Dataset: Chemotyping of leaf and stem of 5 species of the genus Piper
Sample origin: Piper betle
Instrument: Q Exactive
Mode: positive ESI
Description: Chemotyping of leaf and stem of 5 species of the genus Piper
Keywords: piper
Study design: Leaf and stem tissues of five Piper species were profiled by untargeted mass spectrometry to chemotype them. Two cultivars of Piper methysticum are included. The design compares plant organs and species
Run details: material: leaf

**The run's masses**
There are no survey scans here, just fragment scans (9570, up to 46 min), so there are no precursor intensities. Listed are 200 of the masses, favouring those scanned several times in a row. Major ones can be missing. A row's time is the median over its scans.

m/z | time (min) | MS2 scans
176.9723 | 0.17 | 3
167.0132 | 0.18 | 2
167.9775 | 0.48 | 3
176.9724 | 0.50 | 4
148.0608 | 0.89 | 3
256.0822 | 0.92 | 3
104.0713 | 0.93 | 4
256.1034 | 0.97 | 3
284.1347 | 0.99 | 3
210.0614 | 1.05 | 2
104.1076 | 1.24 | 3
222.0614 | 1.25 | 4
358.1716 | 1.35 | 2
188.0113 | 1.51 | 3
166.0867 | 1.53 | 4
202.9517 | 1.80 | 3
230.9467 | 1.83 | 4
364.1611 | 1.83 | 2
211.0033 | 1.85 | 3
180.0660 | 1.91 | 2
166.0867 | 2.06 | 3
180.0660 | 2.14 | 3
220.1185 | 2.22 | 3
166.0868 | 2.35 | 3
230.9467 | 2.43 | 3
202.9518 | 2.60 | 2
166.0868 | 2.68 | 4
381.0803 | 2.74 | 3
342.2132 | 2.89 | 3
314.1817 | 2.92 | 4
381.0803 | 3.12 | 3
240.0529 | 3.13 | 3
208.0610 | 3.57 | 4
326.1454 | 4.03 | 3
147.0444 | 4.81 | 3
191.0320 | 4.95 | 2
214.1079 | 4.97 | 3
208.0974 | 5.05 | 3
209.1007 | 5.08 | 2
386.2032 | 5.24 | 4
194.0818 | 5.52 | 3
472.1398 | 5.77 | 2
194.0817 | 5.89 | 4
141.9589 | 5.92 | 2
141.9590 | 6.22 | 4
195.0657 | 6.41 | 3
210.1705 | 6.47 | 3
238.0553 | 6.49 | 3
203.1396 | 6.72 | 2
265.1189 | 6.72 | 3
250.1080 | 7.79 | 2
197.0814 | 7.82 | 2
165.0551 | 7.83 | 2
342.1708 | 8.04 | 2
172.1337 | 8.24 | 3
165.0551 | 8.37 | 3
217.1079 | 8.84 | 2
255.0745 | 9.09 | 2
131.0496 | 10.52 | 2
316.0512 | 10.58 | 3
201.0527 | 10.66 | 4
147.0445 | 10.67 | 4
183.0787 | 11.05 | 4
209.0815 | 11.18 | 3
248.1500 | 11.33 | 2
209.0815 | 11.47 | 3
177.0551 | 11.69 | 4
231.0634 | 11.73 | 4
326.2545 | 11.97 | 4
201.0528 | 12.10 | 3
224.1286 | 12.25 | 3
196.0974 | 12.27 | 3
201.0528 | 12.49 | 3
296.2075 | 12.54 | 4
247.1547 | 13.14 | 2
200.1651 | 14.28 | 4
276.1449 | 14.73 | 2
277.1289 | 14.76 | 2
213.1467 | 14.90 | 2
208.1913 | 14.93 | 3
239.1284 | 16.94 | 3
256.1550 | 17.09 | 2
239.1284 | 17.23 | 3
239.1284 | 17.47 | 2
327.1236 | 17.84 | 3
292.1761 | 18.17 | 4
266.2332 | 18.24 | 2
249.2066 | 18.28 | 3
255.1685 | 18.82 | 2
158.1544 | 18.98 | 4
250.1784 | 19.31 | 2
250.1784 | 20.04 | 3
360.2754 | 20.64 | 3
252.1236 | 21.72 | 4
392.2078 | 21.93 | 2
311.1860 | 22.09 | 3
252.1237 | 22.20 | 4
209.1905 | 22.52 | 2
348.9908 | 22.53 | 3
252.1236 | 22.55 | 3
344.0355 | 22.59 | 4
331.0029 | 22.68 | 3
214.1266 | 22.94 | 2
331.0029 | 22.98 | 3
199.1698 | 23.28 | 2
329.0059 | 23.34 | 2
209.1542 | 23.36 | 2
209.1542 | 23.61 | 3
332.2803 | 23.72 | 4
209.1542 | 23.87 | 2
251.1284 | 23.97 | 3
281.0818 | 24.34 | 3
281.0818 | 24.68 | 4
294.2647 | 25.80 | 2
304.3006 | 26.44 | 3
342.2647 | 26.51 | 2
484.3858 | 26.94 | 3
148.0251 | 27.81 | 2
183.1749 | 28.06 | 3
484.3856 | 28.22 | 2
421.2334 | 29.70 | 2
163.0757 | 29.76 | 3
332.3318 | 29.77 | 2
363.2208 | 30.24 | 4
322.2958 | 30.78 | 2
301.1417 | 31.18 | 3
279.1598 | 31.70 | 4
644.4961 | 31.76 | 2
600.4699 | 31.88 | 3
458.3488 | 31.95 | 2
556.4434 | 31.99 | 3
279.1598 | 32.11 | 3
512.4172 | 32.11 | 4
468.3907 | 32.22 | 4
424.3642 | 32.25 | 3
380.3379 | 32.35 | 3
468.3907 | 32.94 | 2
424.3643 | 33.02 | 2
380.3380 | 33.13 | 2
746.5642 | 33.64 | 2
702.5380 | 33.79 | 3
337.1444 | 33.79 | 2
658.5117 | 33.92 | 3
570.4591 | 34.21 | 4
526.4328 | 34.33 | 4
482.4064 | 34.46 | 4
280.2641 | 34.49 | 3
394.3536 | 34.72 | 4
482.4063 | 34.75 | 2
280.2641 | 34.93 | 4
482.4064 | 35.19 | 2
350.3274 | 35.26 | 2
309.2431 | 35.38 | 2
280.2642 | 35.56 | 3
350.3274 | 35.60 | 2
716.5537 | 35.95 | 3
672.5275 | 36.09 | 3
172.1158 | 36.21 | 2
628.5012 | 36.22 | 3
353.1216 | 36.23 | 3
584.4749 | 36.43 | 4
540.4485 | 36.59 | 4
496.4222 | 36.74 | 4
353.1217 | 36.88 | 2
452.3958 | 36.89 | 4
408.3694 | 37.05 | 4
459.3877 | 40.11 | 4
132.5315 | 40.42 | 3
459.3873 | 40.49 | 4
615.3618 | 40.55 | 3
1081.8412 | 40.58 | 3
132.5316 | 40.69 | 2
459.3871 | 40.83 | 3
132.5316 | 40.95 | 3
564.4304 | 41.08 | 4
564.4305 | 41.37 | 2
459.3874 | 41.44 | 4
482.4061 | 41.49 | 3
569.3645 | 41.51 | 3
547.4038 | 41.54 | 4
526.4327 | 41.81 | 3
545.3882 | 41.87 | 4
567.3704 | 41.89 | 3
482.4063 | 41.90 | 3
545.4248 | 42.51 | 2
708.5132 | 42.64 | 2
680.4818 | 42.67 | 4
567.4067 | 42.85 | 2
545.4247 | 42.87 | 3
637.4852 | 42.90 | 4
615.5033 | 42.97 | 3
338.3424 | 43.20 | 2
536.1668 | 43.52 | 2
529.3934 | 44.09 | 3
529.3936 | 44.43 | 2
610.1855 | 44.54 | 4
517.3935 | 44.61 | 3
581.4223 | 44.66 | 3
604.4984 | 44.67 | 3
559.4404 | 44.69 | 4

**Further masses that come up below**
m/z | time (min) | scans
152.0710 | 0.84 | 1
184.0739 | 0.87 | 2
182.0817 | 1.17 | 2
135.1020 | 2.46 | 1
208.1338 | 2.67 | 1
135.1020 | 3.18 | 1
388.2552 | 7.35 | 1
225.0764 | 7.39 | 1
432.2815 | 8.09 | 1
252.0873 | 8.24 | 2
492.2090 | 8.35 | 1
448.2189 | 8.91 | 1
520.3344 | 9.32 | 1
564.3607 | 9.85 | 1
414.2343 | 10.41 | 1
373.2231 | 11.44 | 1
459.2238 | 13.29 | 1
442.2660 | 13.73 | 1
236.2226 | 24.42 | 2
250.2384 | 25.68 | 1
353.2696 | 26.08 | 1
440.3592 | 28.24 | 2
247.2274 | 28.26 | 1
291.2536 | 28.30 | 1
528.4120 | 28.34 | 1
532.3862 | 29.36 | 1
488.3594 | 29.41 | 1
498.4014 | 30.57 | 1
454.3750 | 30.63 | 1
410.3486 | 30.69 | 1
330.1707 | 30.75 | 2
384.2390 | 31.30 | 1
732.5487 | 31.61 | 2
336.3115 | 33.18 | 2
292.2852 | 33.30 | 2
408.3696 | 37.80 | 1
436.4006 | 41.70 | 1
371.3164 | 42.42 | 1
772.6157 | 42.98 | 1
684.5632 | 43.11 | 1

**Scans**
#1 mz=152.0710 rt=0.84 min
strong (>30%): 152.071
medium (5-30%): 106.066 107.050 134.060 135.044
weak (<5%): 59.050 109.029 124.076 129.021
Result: Putatively Norepinephrine (C8H11NO3, [M+H-H2O]+): NCC(O)c1ccc(O)c(O)c1.
Peaks: 106.066 C7H8N+ loss of CH2O2 | 107.050 C7H7O+ loss of CH3NO | 109.029 C6H5O2+ loss of C2H5N | 134.060 C8H8NO+ loss of H2O | 135.044 C8H7O2+ loss of NH3 | 152.071 precursor

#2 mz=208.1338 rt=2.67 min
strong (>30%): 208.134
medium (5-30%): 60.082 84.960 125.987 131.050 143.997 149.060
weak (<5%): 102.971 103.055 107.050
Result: Likely Phenylalanine betaine, C[N+](C)(C)C(Cc1ccccc1)C(=O)[O-] (C12H18NO2, [M]+). Confidence 0.82.
Ranked candidates for C12H17NO2 [M]+: Phenylalanine betaine, C[N+](C)(C)C(Cc1ccccc1)C(=O)[O-] 0.82 | something else 0.18
Peaks: 60.082 C3H10N+ protonated trimethylamine | 103.055 C8H7+ loss of C4H11NO2 | 107.050 C7H7O+ loss of C5H11NO | 131.050 C9H7O+ | 149.060 C9H9O2+ loss of C3H9N | 208.134 precursor

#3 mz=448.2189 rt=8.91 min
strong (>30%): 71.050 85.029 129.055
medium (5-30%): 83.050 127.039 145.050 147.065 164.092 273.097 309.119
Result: Tentatively CC1OC(OC2C(O)C(CO)OC(OCCc3ccccc3)C2O)C(O)C(O)C1O or a related isomer (C20H30O10, [M+NH4]+). Confidence 0.52. Likely class: Organooxygen compounds.
Peaks: 71.050 C4H7O+ | 83.050 C5H7O+ | 85.029 C4H5O2+ | 127.039 C6H7O3+ | 129.055 C6H9O3+ | 145.050 C6H9O4+ | 147.065 C6H11O4+ | 164.092 C6H14NO4+ | 273.097 C12H17O7+ loss of C8H17NO3 | 309.119 C12H21O9+ loss of C8H13NO

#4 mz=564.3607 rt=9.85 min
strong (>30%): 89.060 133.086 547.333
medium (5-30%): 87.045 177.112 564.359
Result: Neutral formula C24H50O13 ([M+NH4]+); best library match dodecaethylene glycol, SMILES OCCOCCOCCOCCOCCOCCOCCOCCOCCOCCOCCOCCO. (Organic oxygen compounds > Organooxygen compounds).
Peaks: 87.045 C4H7O2+ | 89.060 C4H9O2+ (*CCOCCO) | 133.086 C6H13O3+ (*CCOCCOCCO) | 177.112 C8H17O4+ (*CCOCCOCCOCCO) | 547.333 C24H51O13+ loss of NH3 | 564.359 precursor

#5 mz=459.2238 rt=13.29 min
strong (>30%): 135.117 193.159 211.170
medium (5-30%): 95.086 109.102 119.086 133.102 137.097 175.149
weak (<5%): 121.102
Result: Tentatively CC1=CC(=O)CC(C)(C)C1CCC(C)OC1OC(COC(=O)CC(=O)O)C(O)C(O)C1O or a related isomer (C22H34O10, [M+H]+). Confidence 0.70. Likely class: Fatty Acyls.
Peaks: 95.086 C7H11+ | 109.102 C8H13+ | 119.086 C9H11+ | 121.102 C9H13+ | 133.102 C10H13+ | 135.117 C10H15+ | 137.097 C9H13O+ | 175.149 C13H19+ | 193.159 C13H21O+ | 211.170 C13H23O2+

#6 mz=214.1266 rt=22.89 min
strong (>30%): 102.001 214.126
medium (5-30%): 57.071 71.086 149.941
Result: C11H19NOS, seen as [M+H]+; assigned to Octhilinone, CCCCCCCCn1sccc1=O. Confidence 0.97.
Ranked candidates for C11H19NOS [M+H]+: Octhilinone, CCCCCCCCn1sccc1=O 0.97 | something else 0.03
Peaks: 57.071 C4H9+ (*CCCC) | 71.086 C5H11+ (*CCCCC) | 102.001 C3H4NOS+ loss of C8H16 | 214.126 precursor

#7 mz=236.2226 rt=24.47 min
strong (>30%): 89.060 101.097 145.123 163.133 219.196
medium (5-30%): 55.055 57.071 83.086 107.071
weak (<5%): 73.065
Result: Likely 1-[2-(2-butoxyethoxy)ethoxy]butane, CCCCOCCOCCOCCCC (C12H26O3, [M+NH4]+). Confidence 0.80.
Ranked candidates for C12H26O3 [M+NH4]+: 1-[2-(2-butoxyethoxy)ethoxy]butane, CCCCOCCOCCOCCCC 0.80 | something else 0.20
Peaks: 55.055 C4H7+ | 57.071 C4H9+ (*CCCC) | 73.065 C4H9O+ (*OCCCC) | 83.086 C6H11+ | 101.097 C6H13O+ (*CCOCCCC) | 107.071 C4H11O3+ loss of C8H19N | 163.133 C8H19O3+ (*OCCOCCOCCCC) | 219.196 C12H27O3+ loss of NH3

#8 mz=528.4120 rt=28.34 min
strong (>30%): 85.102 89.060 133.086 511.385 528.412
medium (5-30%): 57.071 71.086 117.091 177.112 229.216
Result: Tentatively CCCCCCCCCCOCCOCCOCCOCCOCCOCCOCCOCCO or a related isomer (C26H54O9, [M+NH4]+). Confidence 0.53. Likely class: Organooxygen compounds.
Ranked candidates for C26H54O9 [M+NH4]+: CCCCCCCCCCOCCOCCOCCOCCOCCOCCOCCOCCO 0.41 | something else 0.59
Peaks: 57.071 C4H9+ | 71.086 C5H11+ | 85.102 C6H13+ | 89.060 C4H9O2+ | 117.091 C6H13O2+ | 133.086 C6H13O3+ | 177.112 C8H17O4+ | 229.216 C14H29O2+ | 511.385 C26H55O9+ loss of NH3 | 528.412 precursor

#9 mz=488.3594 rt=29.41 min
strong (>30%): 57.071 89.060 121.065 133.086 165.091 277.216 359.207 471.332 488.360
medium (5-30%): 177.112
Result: Likely CC(C)(C)CC(C)(C)c1ccc(OCCOCCOCCOCCOCCOCCO)cc1 (C26H46O7, [M+NH4]+). Confidence 0.78.
Ranked candidates for C26H46O7 [M+NH4]+: CC(C)(C)CC(C)(C)c1ccc(OCCOCCOCCOCCOCCOCCO)cc1 0.78 | something else 0.22
Peaks: 57.071 C4H9+ (*C(C)(C)C) | 121.065 C8H9O+ | 165.091 C10H13O2+ | 359.207 C18H31O7+ (*c1ccc(OCCOCCOCCOCCOCCOCCO)cc1) | 471.332 C26H47O7+ loss of NH3 | 488.360 precursor

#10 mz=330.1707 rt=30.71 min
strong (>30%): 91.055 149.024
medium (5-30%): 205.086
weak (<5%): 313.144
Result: Benzyl butyl phthalate, CCCCOC(=O)c1ccccc1C(=O)OCc1ccccc1 or a close isomer (C19H20O4, [M+NH4]+). Confidence 0.97. Likely class: Benzene and substituted derivatives.
Peaks: 91.055 C7H7+ | 149.024 C8H5O3+ loss of C11H19NO | 205.086 C12H13O3+ loss of C7H11NO | 313.144 C19H21O4+ loss of NH3

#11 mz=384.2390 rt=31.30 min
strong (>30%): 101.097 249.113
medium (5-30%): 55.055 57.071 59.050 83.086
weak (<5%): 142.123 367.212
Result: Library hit: Bis(2-butoxyethyl) phthalate; C20H30O6; [M+NH4]+; C(COC(=O)c1ccccc1C(=O)OCCOCCCC)OCCCC.
Peaks: 55.055 C4H7+ | 57.071 C4H9+ (*CCCC) | 59.050 C3H7O+ | 83.086 C6H11+ | 101.097 C6H13O+ (*CCOCCCC) | 142.123 C8H16NO+

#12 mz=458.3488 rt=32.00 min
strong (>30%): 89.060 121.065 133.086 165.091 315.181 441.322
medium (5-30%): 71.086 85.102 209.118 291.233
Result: Tentatively CCCCCCC(C)(C)c1ccc(OCCOCCOCCOCCOCCO)cc1 or a related isomer (C25H44O6, [M+NH4]+). Confidence 0.52. Likely class: Benzene and substituted derivatives.
Ranked candidates for C25H44O6 [M+NH4]+: CCCCCCC(C)(C)c1ccc(OCCOCCOCCOCCOCCO)cc1 0.40 | CCCCCCCCCc1ccc(OCCOCCOCCOCCOCCO)cc1 0.12 | CCC(C)CCC(CC)c1ccc(OCCOCCOCCOCCOCCO)cc1 0.03 | something else 0.45
Peaks: 71.086 C5H11+ | 85.102 C6H13+ | 121.065 C8H9O+ | 165.091 C10H13O2+ | 209.118 C12H17O3+ | 315.181 C16H27O6+ loss of C9H21N | 441.322 C25H45O6+ loss of NH3

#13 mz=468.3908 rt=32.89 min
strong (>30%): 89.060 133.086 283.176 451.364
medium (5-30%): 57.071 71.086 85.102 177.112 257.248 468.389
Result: Tentatively Hexaethylene glycol monododecyl ether, CCCCCCCCCCCCOCCOCCOCCOCCOCCOCCO or a related isomer (C24H50O7, [M+NH4]+). Confidence 0.66. Likely class: Organooxygen compounds.
Peaks: 57.071 C4H9+ | 71.086 C5H11+ | 85.102 C6H13+ | 257.248 C16H33O2+ | 283.176 C12H27O7+ loss of C12H27N | 451.364 C24H51O7+ loss of NH3 | 468.389 precursor

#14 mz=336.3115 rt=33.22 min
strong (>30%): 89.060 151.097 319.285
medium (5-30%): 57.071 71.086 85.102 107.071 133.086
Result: Likely Triethylene Glycol Monododecyl Ether, CCCCCCCCCCCCOCCOCCOCCO or a close isomer (C18H38O4, [M+NH4]+). Confidence 0.71. Likely class: Organooxygen compounds.
Peaks: 57.071 C4H9+ | 71.086 C5H11+ | 85.102 C6H13+ | 107.071 C4H11O3+ | 151.097 C6H15O4+ loss of C12H27N | 319.285 C18H39O4+ loss of NH3

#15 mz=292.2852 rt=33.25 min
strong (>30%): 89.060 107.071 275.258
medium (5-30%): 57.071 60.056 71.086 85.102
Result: Tentatively 2-(2-dodecoxyethoxy)ethanol, CCCCCCCCCCCCOCCOCCO or a related isomer (C16H34O3, [M+NH4]+). Confidence 0.53. Likely class: Organooxygen compounds.
Peaks: 57.071 C4H9+ | 71.086 C5H11+ | 85.102 C6H13+ | 107.071 C4H11O3+ loss of C12H27N | 275.258 C16H35O3+ loss of NH3

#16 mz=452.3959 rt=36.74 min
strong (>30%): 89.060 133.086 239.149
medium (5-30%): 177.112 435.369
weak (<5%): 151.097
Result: Tentatively CCCCCCCCCCCCCCOCCOCCOCCOCCOCCO or a related isomer (C24H50O6, [M+NH4]+). Confidence 0.60. Likely class: Organooxygen compounds.
Peaks: 151.097 C6H15O4+ | 239.149 C10H23O6+ | 435.369 C24H51O6+ loss of NH3

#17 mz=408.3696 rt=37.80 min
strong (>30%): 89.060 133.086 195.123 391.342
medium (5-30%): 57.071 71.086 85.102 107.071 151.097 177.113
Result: Tentatively 2-[2-[2-(2-tetradecoxyethoxy)ethoxy]ethoxy]ethanol, CCCCCCCCCCCCCCOCCOCCOCCOCCO or a related isomer (C22H46O5, [M+NH4]+). Confidence 0.69. Likely class: Organooxygen compounds.
Peaks: 57.071 C4H9+ | 71.086 C5H11+ | 85.102 C6H13+ | 107.071 C4H11O3+ | 151.097 C6H15O4+ | 195.123 C8H19O5+ | 391.342 C22H47O5+ loss of NH3

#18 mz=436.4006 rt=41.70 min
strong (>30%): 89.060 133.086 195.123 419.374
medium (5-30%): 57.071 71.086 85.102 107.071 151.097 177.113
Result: Likely 2-[2-[2-(2-hexadecoxyethoxy)ethoxy]ethoxy]ethanol, CCCCCCCCCCCCCCCCOCCOCCOCCOCCO or a close isomer (C24H50O5, [M+NH4]+). Confidence 0.72.
Peaks: 57.071 C4H9+ | 71.086 C5H11+ | 85.102 C6H13+ | 107.071 C4H11O3+ | 151.097 C6H15O4+ | 195.123 C8H19O5+ | 419.374 C24H51O5+ loss of NH3

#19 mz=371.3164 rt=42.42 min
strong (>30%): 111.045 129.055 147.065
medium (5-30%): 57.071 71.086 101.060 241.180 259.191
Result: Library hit: Di(2-ethylhexyl) adipate; C22H42O4; [M+H]+; CCCCC(CC)COC(=O)CCCCC(=O)OCC(CC)CCCC. Isomers are not excluded. (Lipids and lipid-like molecules / Fatty Acyls).
Peaks: 57.071 C4H9+ (*CCCC) | 71.086 C5H11+ | 101.060 C5H9O2+ | 111.045 C6H7O2+ | 129.055 C6H9O3+ | 147.065 C6H11O4+ | 241.180 C14H25O3+ (*C(=O)CCCCC(=O)OCC(CC)CCCC) | 259.191 C14H27O4+ (*OC(=O)CCCCC(=O)OCC(CC)CCCC)

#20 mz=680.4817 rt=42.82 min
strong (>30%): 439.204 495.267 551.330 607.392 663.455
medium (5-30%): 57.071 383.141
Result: Likely Tris(2,4-di-tert-butylphenyl)phosphate, CC(C)(C)c1ccc(OP(=O)(Oc2ccc(C(C)(C)C)cc2C(C)(C)C)Oc2ccc(C(C)(C)C)cc2C(C)(C)C)c(C(C)(C)C)c1 (C42H63O4P, [M+NH4]+). Confidence 0.72. Likely class: Organic phosphoric acids and derivatives.
Ranked candidates for C42H63O4P [M+NH4]+: Tris(2,4-di-tert-butylphenyl)phosphate, CC(C)(C)c1ccc(OP(=O)(Oc2ccc(C(C)(C)C)cc2C(C)(C)C)Oc2ccc(C(C)(C)C)cc2C(C)(C)C)c(C(C)(C)C)c1 0.72 | tris(3,5-ditert-butylphenyl) phosphate, CC(C)(C)c1cc(OP(=O)(Oc2cc(C(C)(C)C)cc(C(C)(C)C)c2)Oc2cc(C(C)(C)C)cc(C(C)(C)C)c2)cc(C(C)(C)C)c1 0.04 | something else 0.24
Peaks: 57.071 C4H9+ (*C(C)(C)C) | 383.141 C22H24O4P+ | 439.204 C26H32O4P+ | 495.267 C30H40O4P+ loss of C12H27N | 551.330 C34H48O4P+ loss of C8H19N | 607.392 C38H56O4P+ loss of C4H11N | 663.455 C42H64O4P+ loss of NH3

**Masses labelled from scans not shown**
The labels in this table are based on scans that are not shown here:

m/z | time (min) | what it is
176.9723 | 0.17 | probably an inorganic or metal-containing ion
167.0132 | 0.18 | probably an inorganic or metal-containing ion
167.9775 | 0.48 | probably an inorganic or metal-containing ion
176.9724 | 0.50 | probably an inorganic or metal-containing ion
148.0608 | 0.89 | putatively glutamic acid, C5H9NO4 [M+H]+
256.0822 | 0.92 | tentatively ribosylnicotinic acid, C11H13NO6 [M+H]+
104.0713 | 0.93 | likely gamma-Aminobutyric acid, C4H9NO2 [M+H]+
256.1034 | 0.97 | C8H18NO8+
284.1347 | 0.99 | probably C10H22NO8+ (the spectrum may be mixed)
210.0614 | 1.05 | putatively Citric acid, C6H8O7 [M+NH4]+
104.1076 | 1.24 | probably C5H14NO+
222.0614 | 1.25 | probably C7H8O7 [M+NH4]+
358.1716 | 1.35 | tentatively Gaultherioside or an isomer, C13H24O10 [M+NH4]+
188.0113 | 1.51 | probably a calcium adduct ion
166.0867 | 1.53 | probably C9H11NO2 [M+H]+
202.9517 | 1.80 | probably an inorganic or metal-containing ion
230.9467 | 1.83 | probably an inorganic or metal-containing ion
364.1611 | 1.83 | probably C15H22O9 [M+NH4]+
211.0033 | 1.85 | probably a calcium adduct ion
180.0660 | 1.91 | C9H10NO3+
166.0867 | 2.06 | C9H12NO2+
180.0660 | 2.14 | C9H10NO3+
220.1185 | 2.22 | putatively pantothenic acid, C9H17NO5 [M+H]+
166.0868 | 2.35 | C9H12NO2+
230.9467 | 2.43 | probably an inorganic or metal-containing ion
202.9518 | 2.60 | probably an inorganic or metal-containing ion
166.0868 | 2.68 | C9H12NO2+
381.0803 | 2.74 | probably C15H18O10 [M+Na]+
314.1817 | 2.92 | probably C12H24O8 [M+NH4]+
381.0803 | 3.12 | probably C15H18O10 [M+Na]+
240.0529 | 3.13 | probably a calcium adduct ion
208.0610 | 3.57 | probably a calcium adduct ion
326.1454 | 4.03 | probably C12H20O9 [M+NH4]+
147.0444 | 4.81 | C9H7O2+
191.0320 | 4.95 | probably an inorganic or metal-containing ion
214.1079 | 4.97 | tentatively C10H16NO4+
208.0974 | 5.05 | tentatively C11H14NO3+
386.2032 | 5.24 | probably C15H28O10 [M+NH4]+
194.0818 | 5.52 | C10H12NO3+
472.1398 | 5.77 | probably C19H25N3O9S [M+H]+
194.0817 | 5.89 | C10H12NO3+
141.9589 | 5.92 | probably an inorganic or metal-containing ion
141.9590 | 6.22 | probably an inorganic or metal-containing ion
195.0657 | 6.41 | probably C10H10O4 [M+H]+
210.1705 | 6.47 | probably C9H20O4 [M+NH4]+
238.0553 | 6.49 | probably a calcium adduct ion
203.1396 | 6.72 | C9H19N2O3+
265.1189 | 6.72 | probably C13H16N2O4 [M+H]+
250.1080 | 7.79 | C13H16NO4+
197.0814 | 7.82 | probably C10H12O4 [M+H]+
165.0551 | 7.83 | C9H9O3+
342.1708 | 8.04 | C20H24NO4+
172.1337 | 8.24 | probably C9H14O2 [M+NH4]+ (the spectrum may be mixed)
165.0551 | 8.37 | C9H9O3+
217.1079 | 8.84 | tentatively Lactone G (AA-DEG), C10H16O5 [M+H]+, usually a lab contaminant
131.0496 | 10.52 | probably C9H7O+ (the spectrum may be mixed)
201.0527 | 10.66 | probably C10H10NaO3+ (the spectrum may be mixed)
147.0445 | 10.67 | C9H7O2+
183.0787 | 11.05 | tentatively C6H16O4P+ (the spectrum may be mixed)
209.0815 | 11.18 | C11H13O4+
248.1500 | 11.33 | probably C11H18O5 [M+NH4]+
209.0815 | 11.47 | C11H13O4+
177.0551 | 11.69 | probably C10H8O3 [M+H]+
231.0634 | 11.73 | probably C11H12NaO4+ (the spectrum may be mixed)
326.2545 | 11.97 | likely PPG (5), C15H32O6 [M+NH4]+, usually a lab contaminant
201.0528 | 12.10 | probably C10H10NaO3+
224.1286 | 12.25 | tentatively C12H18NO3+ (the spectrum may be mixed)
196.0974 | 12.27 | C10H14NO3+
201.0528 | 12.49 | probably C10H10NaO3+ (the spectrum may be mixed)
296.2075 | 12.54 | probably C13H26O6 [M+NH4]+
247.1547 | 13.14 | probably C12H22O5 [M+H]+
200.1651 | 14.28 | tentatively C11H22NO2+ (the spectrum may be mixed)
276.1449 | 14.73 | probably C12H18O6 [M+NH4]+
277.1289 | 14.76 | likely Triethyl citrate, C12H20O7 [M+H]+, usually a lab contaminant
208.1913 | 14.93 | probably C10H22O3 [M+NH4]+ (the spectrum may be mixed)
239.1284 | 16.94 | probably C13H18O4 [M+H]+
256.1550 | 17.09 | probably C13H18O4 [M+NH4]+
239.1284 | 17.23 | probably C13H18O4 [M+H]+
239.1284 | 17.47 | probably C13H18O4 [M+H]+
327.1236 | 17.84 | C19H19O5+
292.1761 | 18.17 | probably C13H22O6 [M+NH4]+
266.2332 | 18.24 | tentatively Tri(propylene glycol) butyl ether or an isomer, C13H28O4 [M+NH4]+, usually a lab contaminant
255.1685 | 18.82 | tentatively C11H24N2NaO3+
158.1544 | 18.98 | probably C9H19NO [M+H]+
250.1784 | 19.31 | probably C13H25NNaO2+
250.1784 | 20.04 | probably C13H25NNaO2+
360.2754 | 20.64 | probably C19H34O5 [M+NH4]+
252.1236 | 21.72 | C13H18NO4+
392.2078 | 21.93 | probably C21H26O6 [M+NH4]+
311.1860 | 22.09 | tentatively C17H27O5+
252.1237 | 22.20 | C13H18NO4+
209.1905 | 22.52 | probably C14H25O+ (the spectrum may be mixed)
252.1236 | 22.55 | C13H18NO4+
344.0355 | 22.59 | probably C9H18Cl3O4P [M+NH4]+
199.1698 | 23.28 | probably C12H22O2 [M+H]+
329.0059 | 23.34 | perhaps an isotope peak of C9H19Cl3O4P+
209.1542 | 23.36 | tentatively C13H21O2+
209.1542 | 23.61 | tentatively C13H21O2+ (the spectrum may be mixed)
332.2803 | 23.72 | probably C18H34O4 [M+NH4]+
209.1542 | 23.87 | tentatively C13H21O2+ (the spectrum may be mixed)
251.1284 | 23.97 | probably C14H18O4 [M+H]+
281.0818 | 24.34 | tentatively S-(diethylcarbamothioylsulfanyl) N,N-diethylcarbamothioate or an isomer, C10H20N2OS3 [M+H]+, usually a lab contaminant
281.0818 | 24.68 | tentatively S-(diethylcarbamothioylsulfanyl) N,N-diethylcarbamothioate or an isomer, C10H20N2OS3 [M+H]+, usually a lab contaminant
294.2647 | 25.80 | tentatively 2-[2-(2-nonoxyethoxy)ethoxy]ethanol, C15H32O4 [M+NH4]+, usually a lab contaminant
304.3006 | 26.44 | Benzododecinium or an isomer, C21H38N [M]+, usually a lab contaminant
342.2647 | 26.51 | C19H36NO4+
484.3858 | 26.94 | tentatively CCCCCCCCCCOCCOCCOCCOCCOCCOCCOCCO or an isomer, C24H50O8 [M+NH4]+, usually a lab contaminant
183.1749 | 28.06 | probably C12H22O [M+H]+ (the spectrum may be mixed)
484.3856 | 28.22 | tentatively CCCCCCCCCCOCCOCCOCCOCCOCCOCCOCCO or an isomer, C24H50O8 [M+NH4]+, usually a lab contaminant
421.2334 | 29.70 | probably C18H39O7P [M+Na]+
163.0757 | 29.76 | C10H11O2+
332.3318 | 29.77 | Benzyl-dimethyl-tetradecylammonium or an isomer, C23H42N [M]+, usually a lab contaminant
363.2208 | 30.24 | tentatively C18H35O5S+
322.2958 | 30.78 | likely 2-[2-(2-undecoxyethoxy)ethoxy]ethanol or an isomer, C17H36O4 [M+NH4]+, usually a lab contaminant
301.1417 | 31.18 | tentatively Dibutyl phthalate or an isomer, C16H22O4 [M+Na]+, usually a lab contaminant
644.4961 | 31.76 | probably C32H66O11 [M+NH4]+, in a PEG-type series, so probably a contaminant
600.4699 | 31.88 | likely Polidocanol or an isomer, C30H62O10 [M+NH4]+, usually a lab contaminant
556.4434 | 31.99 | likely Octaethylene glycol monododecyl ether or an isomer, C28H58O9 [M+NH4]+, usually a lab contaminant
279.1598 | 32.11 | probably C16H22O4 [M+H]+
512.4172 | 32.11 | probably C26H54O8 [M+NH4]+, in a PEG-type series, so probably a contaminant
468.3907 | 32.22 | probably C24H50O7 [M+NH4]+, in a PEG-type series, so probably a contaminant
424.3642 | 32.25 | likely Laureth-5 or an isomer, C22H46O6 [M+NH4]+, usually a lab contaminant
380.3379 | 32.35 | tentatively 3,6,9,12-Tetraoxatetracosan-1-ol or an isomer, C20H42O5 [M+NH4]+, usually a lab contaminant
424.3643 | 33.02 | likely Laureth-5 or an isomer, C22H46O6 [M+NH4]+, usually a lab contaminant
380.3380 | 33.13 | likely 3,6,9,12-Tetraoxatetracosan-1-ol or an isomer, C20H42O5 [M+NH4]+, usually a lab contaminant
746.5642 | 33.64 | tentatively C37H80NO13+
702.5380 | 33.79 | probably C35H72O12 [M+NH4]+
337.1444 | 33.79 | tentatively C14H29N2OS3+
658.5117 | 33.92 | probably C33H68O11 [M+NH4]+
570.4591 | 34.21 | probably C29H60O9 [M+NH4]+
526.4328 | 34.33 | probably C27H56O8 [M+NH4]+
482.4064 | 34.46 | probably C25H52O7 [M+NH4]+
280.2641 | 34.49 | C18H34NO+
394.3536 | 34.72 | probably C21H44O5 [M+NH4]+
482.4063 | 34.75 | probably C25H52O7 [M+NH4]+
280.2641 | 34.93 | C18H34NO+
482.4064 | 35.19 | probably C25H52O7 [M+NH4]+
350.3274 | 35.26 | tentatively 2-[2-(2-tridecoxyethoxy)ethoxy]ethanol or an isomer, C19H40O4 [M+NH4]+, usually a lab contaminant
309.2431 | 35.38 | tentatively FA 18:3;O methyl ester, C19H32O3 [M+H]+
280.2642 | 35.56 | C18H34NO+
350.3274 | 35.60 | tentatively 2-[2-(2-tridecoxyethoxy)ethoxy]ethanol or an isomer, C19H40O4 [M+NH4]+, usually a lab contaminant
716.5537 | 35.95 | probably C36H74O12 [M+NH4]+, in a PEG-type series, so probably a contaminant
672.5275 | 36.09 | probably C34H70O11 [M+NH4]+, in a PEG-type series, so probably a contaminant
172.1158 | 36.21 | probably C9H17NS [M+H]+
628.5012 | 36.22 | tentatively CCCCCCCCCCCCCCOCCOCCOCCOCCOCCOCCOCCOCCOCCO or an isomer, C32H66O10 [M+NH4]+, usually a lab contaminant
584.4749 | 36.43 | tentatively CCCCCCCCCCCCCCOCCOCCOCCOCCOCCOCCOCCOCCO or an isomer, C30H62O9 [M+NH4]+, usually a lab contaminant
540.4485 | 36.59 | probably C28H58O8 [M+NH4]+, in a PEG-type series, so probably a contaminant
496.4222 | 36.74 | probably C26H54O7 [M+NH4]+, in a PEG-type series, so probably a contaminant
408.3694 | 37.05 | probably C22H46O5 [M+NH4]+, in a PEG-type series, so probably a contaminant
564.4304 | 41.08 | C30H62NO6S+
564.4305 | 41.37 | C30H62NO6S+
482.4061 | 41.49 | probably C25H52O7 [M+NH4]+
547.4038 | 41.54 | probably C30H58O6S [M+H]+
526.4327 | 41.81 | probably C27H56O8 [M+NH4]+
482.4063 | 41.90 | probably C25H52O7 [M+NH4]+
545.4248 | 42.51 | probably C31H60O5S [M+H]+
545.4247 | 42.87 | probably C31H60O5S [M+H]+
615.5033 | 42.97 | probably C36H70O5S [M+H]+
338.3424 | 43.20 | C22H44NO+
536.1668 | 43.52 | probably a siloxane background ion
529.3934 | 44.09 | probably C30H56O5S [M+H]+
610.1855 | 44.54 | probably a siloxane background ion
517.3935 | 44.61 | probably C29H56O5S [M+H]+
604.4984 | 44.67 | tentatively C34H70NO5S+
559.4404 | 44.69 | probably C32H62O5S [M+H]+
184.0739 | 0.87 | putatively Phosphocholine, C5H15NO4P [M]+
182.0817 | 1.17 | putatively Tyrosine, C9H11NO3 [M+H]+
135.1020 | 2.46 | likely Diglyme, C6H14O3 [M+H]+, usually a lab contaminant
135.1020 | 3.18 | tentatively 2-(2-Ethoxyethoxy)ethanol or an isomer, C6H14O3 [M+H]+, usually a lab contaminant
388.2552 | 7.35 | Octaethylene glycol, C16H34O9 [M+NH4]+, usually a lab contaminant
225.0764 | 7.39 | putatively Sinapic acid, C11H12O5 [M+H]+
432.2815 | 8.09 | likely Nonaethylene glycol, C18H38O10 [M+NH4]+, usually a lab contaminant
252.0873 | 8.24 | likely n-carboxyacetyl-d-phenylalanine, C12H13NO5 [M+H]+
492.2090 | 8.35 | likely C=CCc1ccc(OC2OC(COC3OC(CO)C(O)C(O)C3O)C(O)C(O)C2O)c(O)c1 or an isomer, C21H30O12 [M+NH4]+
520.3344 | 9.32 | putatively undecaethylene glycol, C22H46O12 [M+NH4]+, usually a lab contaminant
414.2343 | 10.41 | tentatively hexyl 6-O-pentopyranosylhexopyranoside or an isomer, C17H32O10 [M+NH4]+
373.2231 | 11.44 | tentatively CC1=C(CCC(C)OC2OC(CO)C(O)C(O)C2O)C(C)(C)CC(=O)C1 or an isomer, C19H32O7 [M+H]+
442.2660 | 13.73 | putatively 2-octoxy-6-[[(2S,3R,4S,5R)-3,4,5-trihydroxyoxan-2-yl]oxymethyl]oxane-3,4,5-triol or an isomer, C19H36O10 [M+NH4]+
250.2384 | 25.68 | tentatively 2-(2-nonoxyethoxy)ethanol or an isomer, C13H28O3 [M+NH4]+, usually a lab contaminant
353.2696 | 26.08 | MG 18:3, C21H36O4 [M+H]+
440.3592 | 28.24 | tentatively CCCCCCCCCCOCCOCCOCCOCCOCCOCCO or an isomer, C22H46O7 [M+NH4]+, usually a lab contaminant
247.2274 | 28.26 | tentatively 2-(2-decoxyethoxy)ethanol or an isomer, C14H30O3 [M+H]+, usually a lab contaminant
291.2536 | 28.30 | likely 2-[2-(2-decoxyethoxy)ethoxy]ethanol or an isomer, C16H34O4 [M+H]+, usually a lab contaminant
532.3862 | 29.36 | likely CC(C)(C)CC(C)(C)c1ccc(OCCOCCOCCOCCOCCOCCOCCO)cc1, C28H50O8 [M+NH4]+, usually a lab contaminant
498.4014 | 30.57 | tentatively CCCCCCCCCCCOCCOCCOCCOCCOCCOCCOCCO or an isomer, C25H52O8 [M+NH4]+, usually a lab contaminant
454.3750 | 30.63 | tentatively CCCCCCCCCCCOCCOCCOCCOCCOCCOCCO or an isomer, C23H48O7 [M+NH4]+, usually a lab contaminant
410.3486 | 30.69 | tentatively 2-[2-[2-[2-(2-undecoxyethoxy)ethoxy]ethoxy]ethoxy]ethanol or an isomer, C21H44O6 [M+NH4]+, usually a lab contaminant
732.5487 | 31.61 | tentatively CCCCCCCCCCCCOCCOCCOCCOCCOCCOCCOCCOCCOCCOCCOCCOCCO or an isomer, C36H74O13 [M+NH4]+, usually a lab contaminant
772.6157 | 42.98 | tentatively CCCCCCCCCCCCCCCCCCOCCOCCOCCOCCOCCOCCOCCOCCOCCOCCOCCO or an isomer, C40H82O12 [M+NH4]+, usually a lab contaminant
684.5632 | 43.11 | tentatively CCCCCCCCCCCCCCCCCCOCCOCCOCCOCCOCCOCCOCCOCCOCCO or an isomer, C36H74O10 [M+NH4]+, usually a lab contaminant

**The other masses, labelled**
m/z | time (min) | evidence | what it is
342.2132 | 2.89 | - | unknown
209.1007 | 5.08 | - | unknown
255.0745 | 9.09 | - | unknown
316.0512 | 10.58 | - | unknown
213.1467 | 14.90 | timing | probably [M+Na]+ of the molecule that gives 208.1913 (C10H22O3)
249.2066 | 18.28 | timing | probably [M+H]+ of the molecule that gives 266.2332 (tentatively Tri(propylene glycol) butyl ether or an isomer), usually a lab contaminant
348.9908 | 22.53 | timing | probably [M+Na]+ of the molecule that gives 344.0355 (C9H18Cl3O4P)
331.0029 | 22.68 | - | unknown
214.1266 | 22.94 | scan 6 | Octhilinone, C11H19NOS [M+H]+, usually a lab contaminant
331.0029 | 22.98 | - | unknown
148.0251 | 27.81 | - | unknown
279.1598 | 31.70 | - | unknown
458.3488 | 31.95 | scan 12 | tentatively CCCCCCC(C)(C)c1ccc(OCCOCCOCCOCCOCCO)cc1 or an isomer, C25H44O6 [M+NH4]+, usually a lab contaminant
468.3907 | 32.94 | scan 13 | tentatively Hexaethylene glycol monododecyl ether or an isomer, C24H50O7 [M+NH4]+, usually a lab contaminant
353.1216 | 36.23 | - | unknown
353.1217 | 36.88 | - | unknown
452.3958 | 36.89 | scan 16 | tentatively CCCCCCCCCCCCCCOCCOCCOCCOCCOCCO or an isomer, C24H50O6 [M+NH4]+, usually a lab contaminant
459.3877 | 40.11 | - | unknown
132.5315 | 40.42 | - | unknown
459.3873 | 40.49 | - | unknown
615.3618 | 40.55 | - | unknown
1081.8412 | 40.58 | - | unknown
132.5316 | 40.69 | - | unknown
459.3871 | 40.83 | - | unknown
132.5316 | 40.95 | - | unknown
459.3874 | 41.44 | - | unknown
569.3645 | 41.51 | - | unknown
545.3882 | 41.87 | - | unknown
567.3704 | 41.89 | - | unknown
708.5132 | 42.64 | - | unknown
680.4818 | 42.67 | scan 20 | likely Tris(2,4-di-tert-butylphenyl)phosphate, C42H63O4P [M+NH4]+, usually a lab contaminant
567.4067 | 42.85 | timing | probably [M+Na]+ of the molecule that gives 545.4247 (C31H60O5S)
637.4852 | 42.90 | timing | probably [M+Na]+ of the molecule that gives 615.5033 (C36H70O5S)
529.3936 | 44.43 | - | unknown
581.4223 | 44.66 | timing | probably [M+Na]+ of the molecule that gives 559.4404 (C32H62O5S)
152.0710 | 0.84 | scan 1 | putatively Norepinephrine, C8H11NO3 [M+H-H2O]+
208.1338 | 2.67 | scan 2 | likely Phenylalanine betaine, C12H18NO2 [M]+
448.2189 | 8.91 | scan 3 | tentatively CC1OC(OC2C(O)C(CO)OC(OCCc3ccccc3)C2O)C(O)C(O)C1O or an isomer, C20H30O10 [M+NH4]+
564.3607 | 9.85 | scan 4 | putatively dodecaethylene glycol, C24H50O13 [M+NH4]+, usually a lab contaminant
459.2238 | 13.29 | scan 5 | tentatively CC1=CC(=O)CC(C)(C)C1CCC(C)OC1OC(COC(=O)CC(=O)O)C(O)C(O)C1O or an isomer, C22H34O10 [M+H]+
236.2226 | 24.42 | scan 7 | likely 1-[2-(2-butoxyethoxy)ethoxy]butane, C12H26O3 [M+NH4]+, usually a lab contaminant
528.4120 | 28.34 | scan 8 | tentatively CCCCCCCCCCOCCOCCOCCOCCOCCOCCOCCOCCO or an isomer, C26H54O9 [M+NH4]+, usually a lab contaminant
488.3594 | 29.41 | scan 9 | likely CC(C)(C)CC(C)(C)c1ccc(OCCOCCOCCOCCOCCOCCO)cc1, C26H46O7 [M+NH4]+, usually a lab contaminant
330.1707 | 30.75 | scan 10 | Benzyl butyl phthalate or an isomer, C19H20O4 [M+NH4]+, usually a lab contaminant
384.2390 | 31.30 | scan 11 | putatively Bis(2-butoxyethyl) phthalate, C20H30O6 [M+NH4]+, usually a lab contaminant
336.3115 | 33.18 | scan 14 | likely Triethylene Glycol Monododecyl Ether or an isomer, C18H38O4 [M+NH4]+, usually a lab contaminant
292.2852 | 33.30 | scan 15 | tentatively 2-(2-dodecoxyethoxy)ethanol or an isomer, C16H34O3 [M+NH4]+, usually a lab contaminant
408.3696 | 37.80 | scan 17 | tentatively 2-[2-[2-(2-tetradecoxyethoxy)ethoxy]ethoxy]ethanol or an isomer, C22H46O5 [M+NH4]+, usually a lab contaminant
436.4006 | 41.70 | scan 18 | likely 2-[2-[2-(2-hexadecoxyethoxy)ethoxy]ethoxy]ethanol or an isomer, C24H50O5 [M+NH4]+, usually a lab contaminant
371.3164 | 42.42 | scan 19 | putatively Di(2-ethylhexyl) adipate, C22H42O4 [M+H]+, usually a lab contaminant

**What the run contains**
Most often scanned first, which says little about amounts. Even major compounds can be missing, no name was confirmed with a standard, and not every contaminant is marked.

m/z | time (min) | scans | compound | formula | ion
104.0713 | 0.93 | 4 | likely gamma-Aminobutyric acid | C4H9NO2 | [M+H]+
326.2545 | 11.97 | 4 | likely PPG (5), usually a lab contaminant | C15H32O6 | [M+NH4]+
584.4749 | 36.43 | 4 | tentatively CCCCCCCCCCCCCCOCCOCCOCCOCCOCCOCCOCCOCCO or an isomer, usually a lab contaminant | C30H62O9 | [M+NH4]+
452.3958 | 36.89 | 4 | tentatively CCCCCCCCCCCCCCOCCOCCOCCOCCOCCO or an isomer, usually a lab contaminant | C24H50O6 | [M+NH4]+
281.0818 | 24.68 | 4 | tentatively S-(diethylcarbamothioylsulfanyl) N,N-diethylcarbamothioate or an isomer, usually a lab contaminant | C10H20N2OS3 | [M+H]+
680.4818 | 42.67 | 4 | likely Tris(2,4-di-tert-butylphenyl)phosphate, usually a lab contaminant | C42H63O4P | [M+NH4]+
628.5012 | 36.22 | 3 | tentatively CCCCCCCCCCCCCCOCCOCCOCCOCCOCCOCCOCCOCCOCCO or an isomer, usually a lab contaminant | C32H66O10 | [M+NH4]+
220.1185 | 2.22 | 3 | putatively pantothenic acid | C9H17NO5 | [M+H]+
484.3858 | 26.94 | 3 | tentatively CCCCCCCCCCOCCOCCOCCOCCOCCOCCOCCO or an isomer, usually a lab contaminant | C24H50O8 | [M+NH4]+
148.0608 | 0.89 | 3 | putatively glutamic acid | C5H9NO4 | [M+H]+
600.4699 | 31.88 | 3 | likely Polidocanol or an isomer, usually a lab contaminant | C30H62O10 | [M+NH4]+
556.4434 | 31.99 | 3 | likely Octaethylene glycol monododecyl ether or an isomer, usually a lab contaminant | C28H58O9 | [M+NH4]+
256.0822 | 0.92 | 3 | tentatively ribosylnicotinic acid | C11H13NO6 | [M+H]+
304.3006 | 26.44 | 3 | Benzododecinium or an isomer, usually a lab contaminant | C21H38N | [M]+
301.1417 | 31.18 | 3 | tentatively Dibutyl phthalate or an isomer, usually a lab contaminant | C16H22O4 | [M+Na]+
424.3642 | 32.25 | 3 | likely Laureth-5 or an isomer, usually a lab contaminant | C22H46O6 | [M+NH4]+
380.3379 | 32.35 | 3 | tentatively 3,6,9,12-Tetraoxatetracosan-1-ol or an isomer, usually a lab contaminant | C20H42O5 | [M+NH4]+
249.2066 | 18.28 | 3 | tentatively Tri(propylene glycol) butyl ether or an isomer, usually a lab contaminant | C13H28O4 | probably [M+H]+
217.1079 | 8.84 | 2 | tentatively Lactone G (AA-DEG), usually a lab contaminant | C10H16O5 | [M+H]+
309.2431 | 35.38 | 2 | tentatively FA 18:3;O methyl ester | C19H32O3 | [M+H]+
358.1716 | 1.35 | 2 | tentatively Gaultherioside or an isomer | C13H24O10 | [M+NH4]+
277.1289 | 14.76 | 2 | likely Triethyl citrate, usually a lab contaminant | C12H20O7 | [M+H]+
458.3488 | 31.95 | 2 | tentatively CCCCCCC(C)(C)c1ccc(OCCOCCOCCOCCOCCO)cc1 or an isomer, usually a lab contaminant | C25H44O6 | [M+NH4]+
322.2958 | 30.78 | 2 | likely 2-[2-(2-undecoxyethoxy)ethoxy]ethanol or an isomer, usually a lab contaminant | C17H36O4 | [M+NH4]+
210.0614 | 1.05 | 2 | putatively Citric acid | C6H8O7 | [M+NH4]+
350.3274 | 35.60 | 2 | tentatively 2-[2-(2-tridecoxyethoxy)ethoxy]ethanol or an isomer, usually a lab contaminant | C19H40O4 | [M+NH4]+
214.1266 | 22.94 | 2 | Octhilinone, usually a lab contaminant | C11H19NOS | [M+H]+
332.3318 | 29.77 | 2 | Benzyl-dimethyl-tetradecylammonium or an isomer, usually a lab contaminant | C23H42N | [M]+
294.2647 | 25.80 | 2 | tentatively 2-[2-(2-nonoxyethoxy)ethoxy]ethanol, usually a lab contaminant | C15H32O4 | [M+NH4]+
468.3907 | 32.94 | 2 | tentatively Hexaethylene glycol monododecyl ether or an isomer, usually a lab contaminant | C24H50O7 | [M+NH4]+
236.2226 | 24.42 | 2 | likely 1-[2-(2-butoxyethoxy)ethoxy]butane, usually a lab contaminant | C12H26O3 | [M+NH4]+
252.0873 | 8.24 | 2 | likely n-carboxyacetyl-d-phenylalanine | C12H13NO5 | [M+H]+
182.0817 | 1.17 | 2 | putatively Tyrosine | C9H11NO3 | [M+H]+
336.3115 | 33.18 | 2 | likely Triethylene Glycol Monododecyl Ether or an isomer, usually a lab contaminant | C18H38O4 | [M+NH4]+
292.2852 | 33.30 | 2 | tentatively 2-(2-dodecoxyethoxy)ethanol or an isomer, usually a lab contaminant | C16H34O3 | [M+NH4]+
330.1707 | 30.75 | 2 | Benzyl butyl phthalate or an isomer, usually a lab contaminant | C19H20O4 | [M+NH4]+
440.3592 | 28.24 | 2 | tentatively CCCCCCCCCCOCCOCCOCCOCCOCCOCCO or an isomer, usually a lab contaminant | C22H46O7 | [M+NH4]+
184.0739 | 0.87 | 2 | putatively Phosphocholine | C5H15NO4P | [M]+
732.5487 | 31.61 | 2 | tentatively CCCCCCCCCCCCOCCOCCOCCOCCOCCOCCOCCOCCOCCOCCOCCOCCO or an isomer, usually a lab contaminant | C36H74O13 | [M+NH4]+
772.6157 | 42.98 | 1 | tentatively CCCCCCCCCCCCCCCCCCOCCOCCOCCOCCOCCOCCOCCOCCOCCOCCOCCO or an isomer, usually a lab contaminant | C40H82O12 | [M+NH4]+
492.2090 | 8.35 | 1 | likely C=CCc1ccc(OC2OC(COC3OC(CO)C(O)C(O)C3O)C(O)C(O)C2O)c(O)c1 or an isomer | C21H30O12 | [M+NH4]+
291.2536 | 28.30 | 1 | likely 2-[2-(2-decoxyethoxy)ethoxy]ethanol or an isomer, usually a lab contaminant | C16H34O4 | [M+H]+
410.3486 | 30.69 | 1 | tentatively 2-[2-[2-[2-(2-undecoxyethoxy)ethoxy]ethoxy]ethoxy]ethanol or an isomer, usually a lab contaminant | C21H44O6 | [M+NH4]+
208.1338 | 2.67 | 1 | likely Phenylalanine betaine | C12H18NO2 | [M]+
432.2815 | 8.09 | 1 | likely Nonaethylene glycol, usually a lab contaminant | C18H38O10 | [M+NH4]+
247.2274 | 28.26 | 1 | tentatively 2-(2-decoxyethoxy)ethanol or an isomer, usually a lab contaminant | C14H30O3 | [M+H]+
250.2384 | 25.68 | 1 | tentatively 2-(2-nonoxyethoxy)ethanol or an isomer, usually a lab contaminant | C13H28O3 | [M+NH4]+
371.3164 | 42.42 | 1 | putatively Di(2-ethylhexyl) adipate, usually a lab contaminant | C22H42O4 | [M+H]+
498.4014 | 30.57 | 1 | tentatively CCCCCCCCCCCOCCOCCOCCOCCOCCOCCOCCO or an isomer, usually a lab contaminant | C25H52O8 | [M+NH4]+
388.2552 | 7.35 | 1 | Octaethylene glycol, usually a lab contaminant | C16H34O9 | [M+NH4]+
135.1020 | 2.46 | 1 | likely Diglyme, usually a lab contaminant | C6H14O3 | [M+H]+
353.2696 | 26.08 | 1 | MG 18:3 | C21H36O4 | [M+H]+
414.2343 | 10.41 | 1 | tentatively hexyl 6-O-pentopyranosylhexopyranoside or an isomer | C17H32O10 | [M+NH4]+
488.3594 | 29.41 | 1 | likely CC(C)(C)CC(C)(C)c1ccc(OCCOCCOCCOCCOCCOCCO)cc1, usually a lab contaminant | C26H46O7 | [M+NH4]+
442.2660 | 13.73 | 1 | putatively 2-octoxy-6-[[(2S,3R,4S,5R)-3,4,5-trihydroxyoxan-2-yl]oxymethyl]oxane-3,4,5-triol or an isomer | C19H36O10 | [M+NH4]+
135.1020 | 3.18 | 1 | tentatively 2-(2-Ethoxyethoxy)ethanol or an isomer, usually a lab contaminant | C6H14O3 | [M+H]+
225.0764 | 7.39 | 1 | putatively Sinapic acid | C11H12O5 | [M+H]+
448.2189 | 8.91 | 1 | tentatively CC1OC(OC2C(O)C(CO)OC(OCCc3ccccc3)C2O)C(O)C(O)C1O or an isomer | C20H30O10 | [M+NH4]+
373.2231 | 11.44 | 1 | tentatively CC1=C(CCC(C)OC2OC(CO)C(O)C(O)C2O)C(C)(C)CC(=O)C1 or an isomer | C19H32O7 | [M+H]+
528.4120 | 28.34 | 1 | tentatively CCCCCCCCCCOCCOCCOCCOCCOCCOCCOCCOCCO or an isomer, usually a lab contaminant | C26H54O9 | [M+NH4]+
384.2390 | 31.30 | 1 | putatively Bis(2-butoxyethyl) phthalate, usually a lab contaminant | C20H30O6 | [M+NH4]+
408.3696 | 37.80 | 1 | tentatively 2-[2-[2-(2-tetradecoxyethoxy)ethoxy]ethoxy]ethanol or an isomer, usually a lab contaminant | C22H46O5 | [M+NH4]+
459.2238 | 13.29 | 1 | tentatively CC1=CC(=O)CC(C)(C)C1CCC(C)OC1OC(COC(=O)CC(=O)O)C(O)C(O)C1O or an isomer | C22H34O10 | [M+H]+
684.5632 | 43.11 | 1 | tentatively CCCCCCCCCCCCCCCCCCOCCOCCOCCOCCOCCOCCOCCOCCOCCO or an isomer, usually a lab contaminant | C36H74O10 | [M+NH4]+
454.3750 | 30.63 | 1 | tentatively CCCCCCCCCCCOCCOCCOCCOCCOCCOCCO or an isomer, usually a lab contaminant | C23H48O7 | [M+NH4]+
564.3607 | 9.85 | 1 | putatively dodecaethylene glycol, usually a lab contaminant | C24H50O13 | [M+NH4]+
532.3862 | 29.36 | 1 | likely CC(C)(C)CC(C)(C)c1ccc(OCCOCCOCCOCCOCCOCCOCCO)cc1, usually a lab contaminant | C28H50O8 | [M+NH4]+
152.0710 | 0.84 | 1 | putatively Norepinephrine | C8H11NO3 | [M+H-H2O]+
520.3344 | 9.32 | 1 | putatively undecaethylene glycol, usually a lab contaminant | C22H46O12 | [M+NH4]+
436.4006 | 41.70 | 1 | likely 2-[2-[2-(2-hexadecoxyethoxy)ethoxy]ethoxy]ethanol or an isomer, usually a lab contaminant | C24H50O5 | [M+NH4]+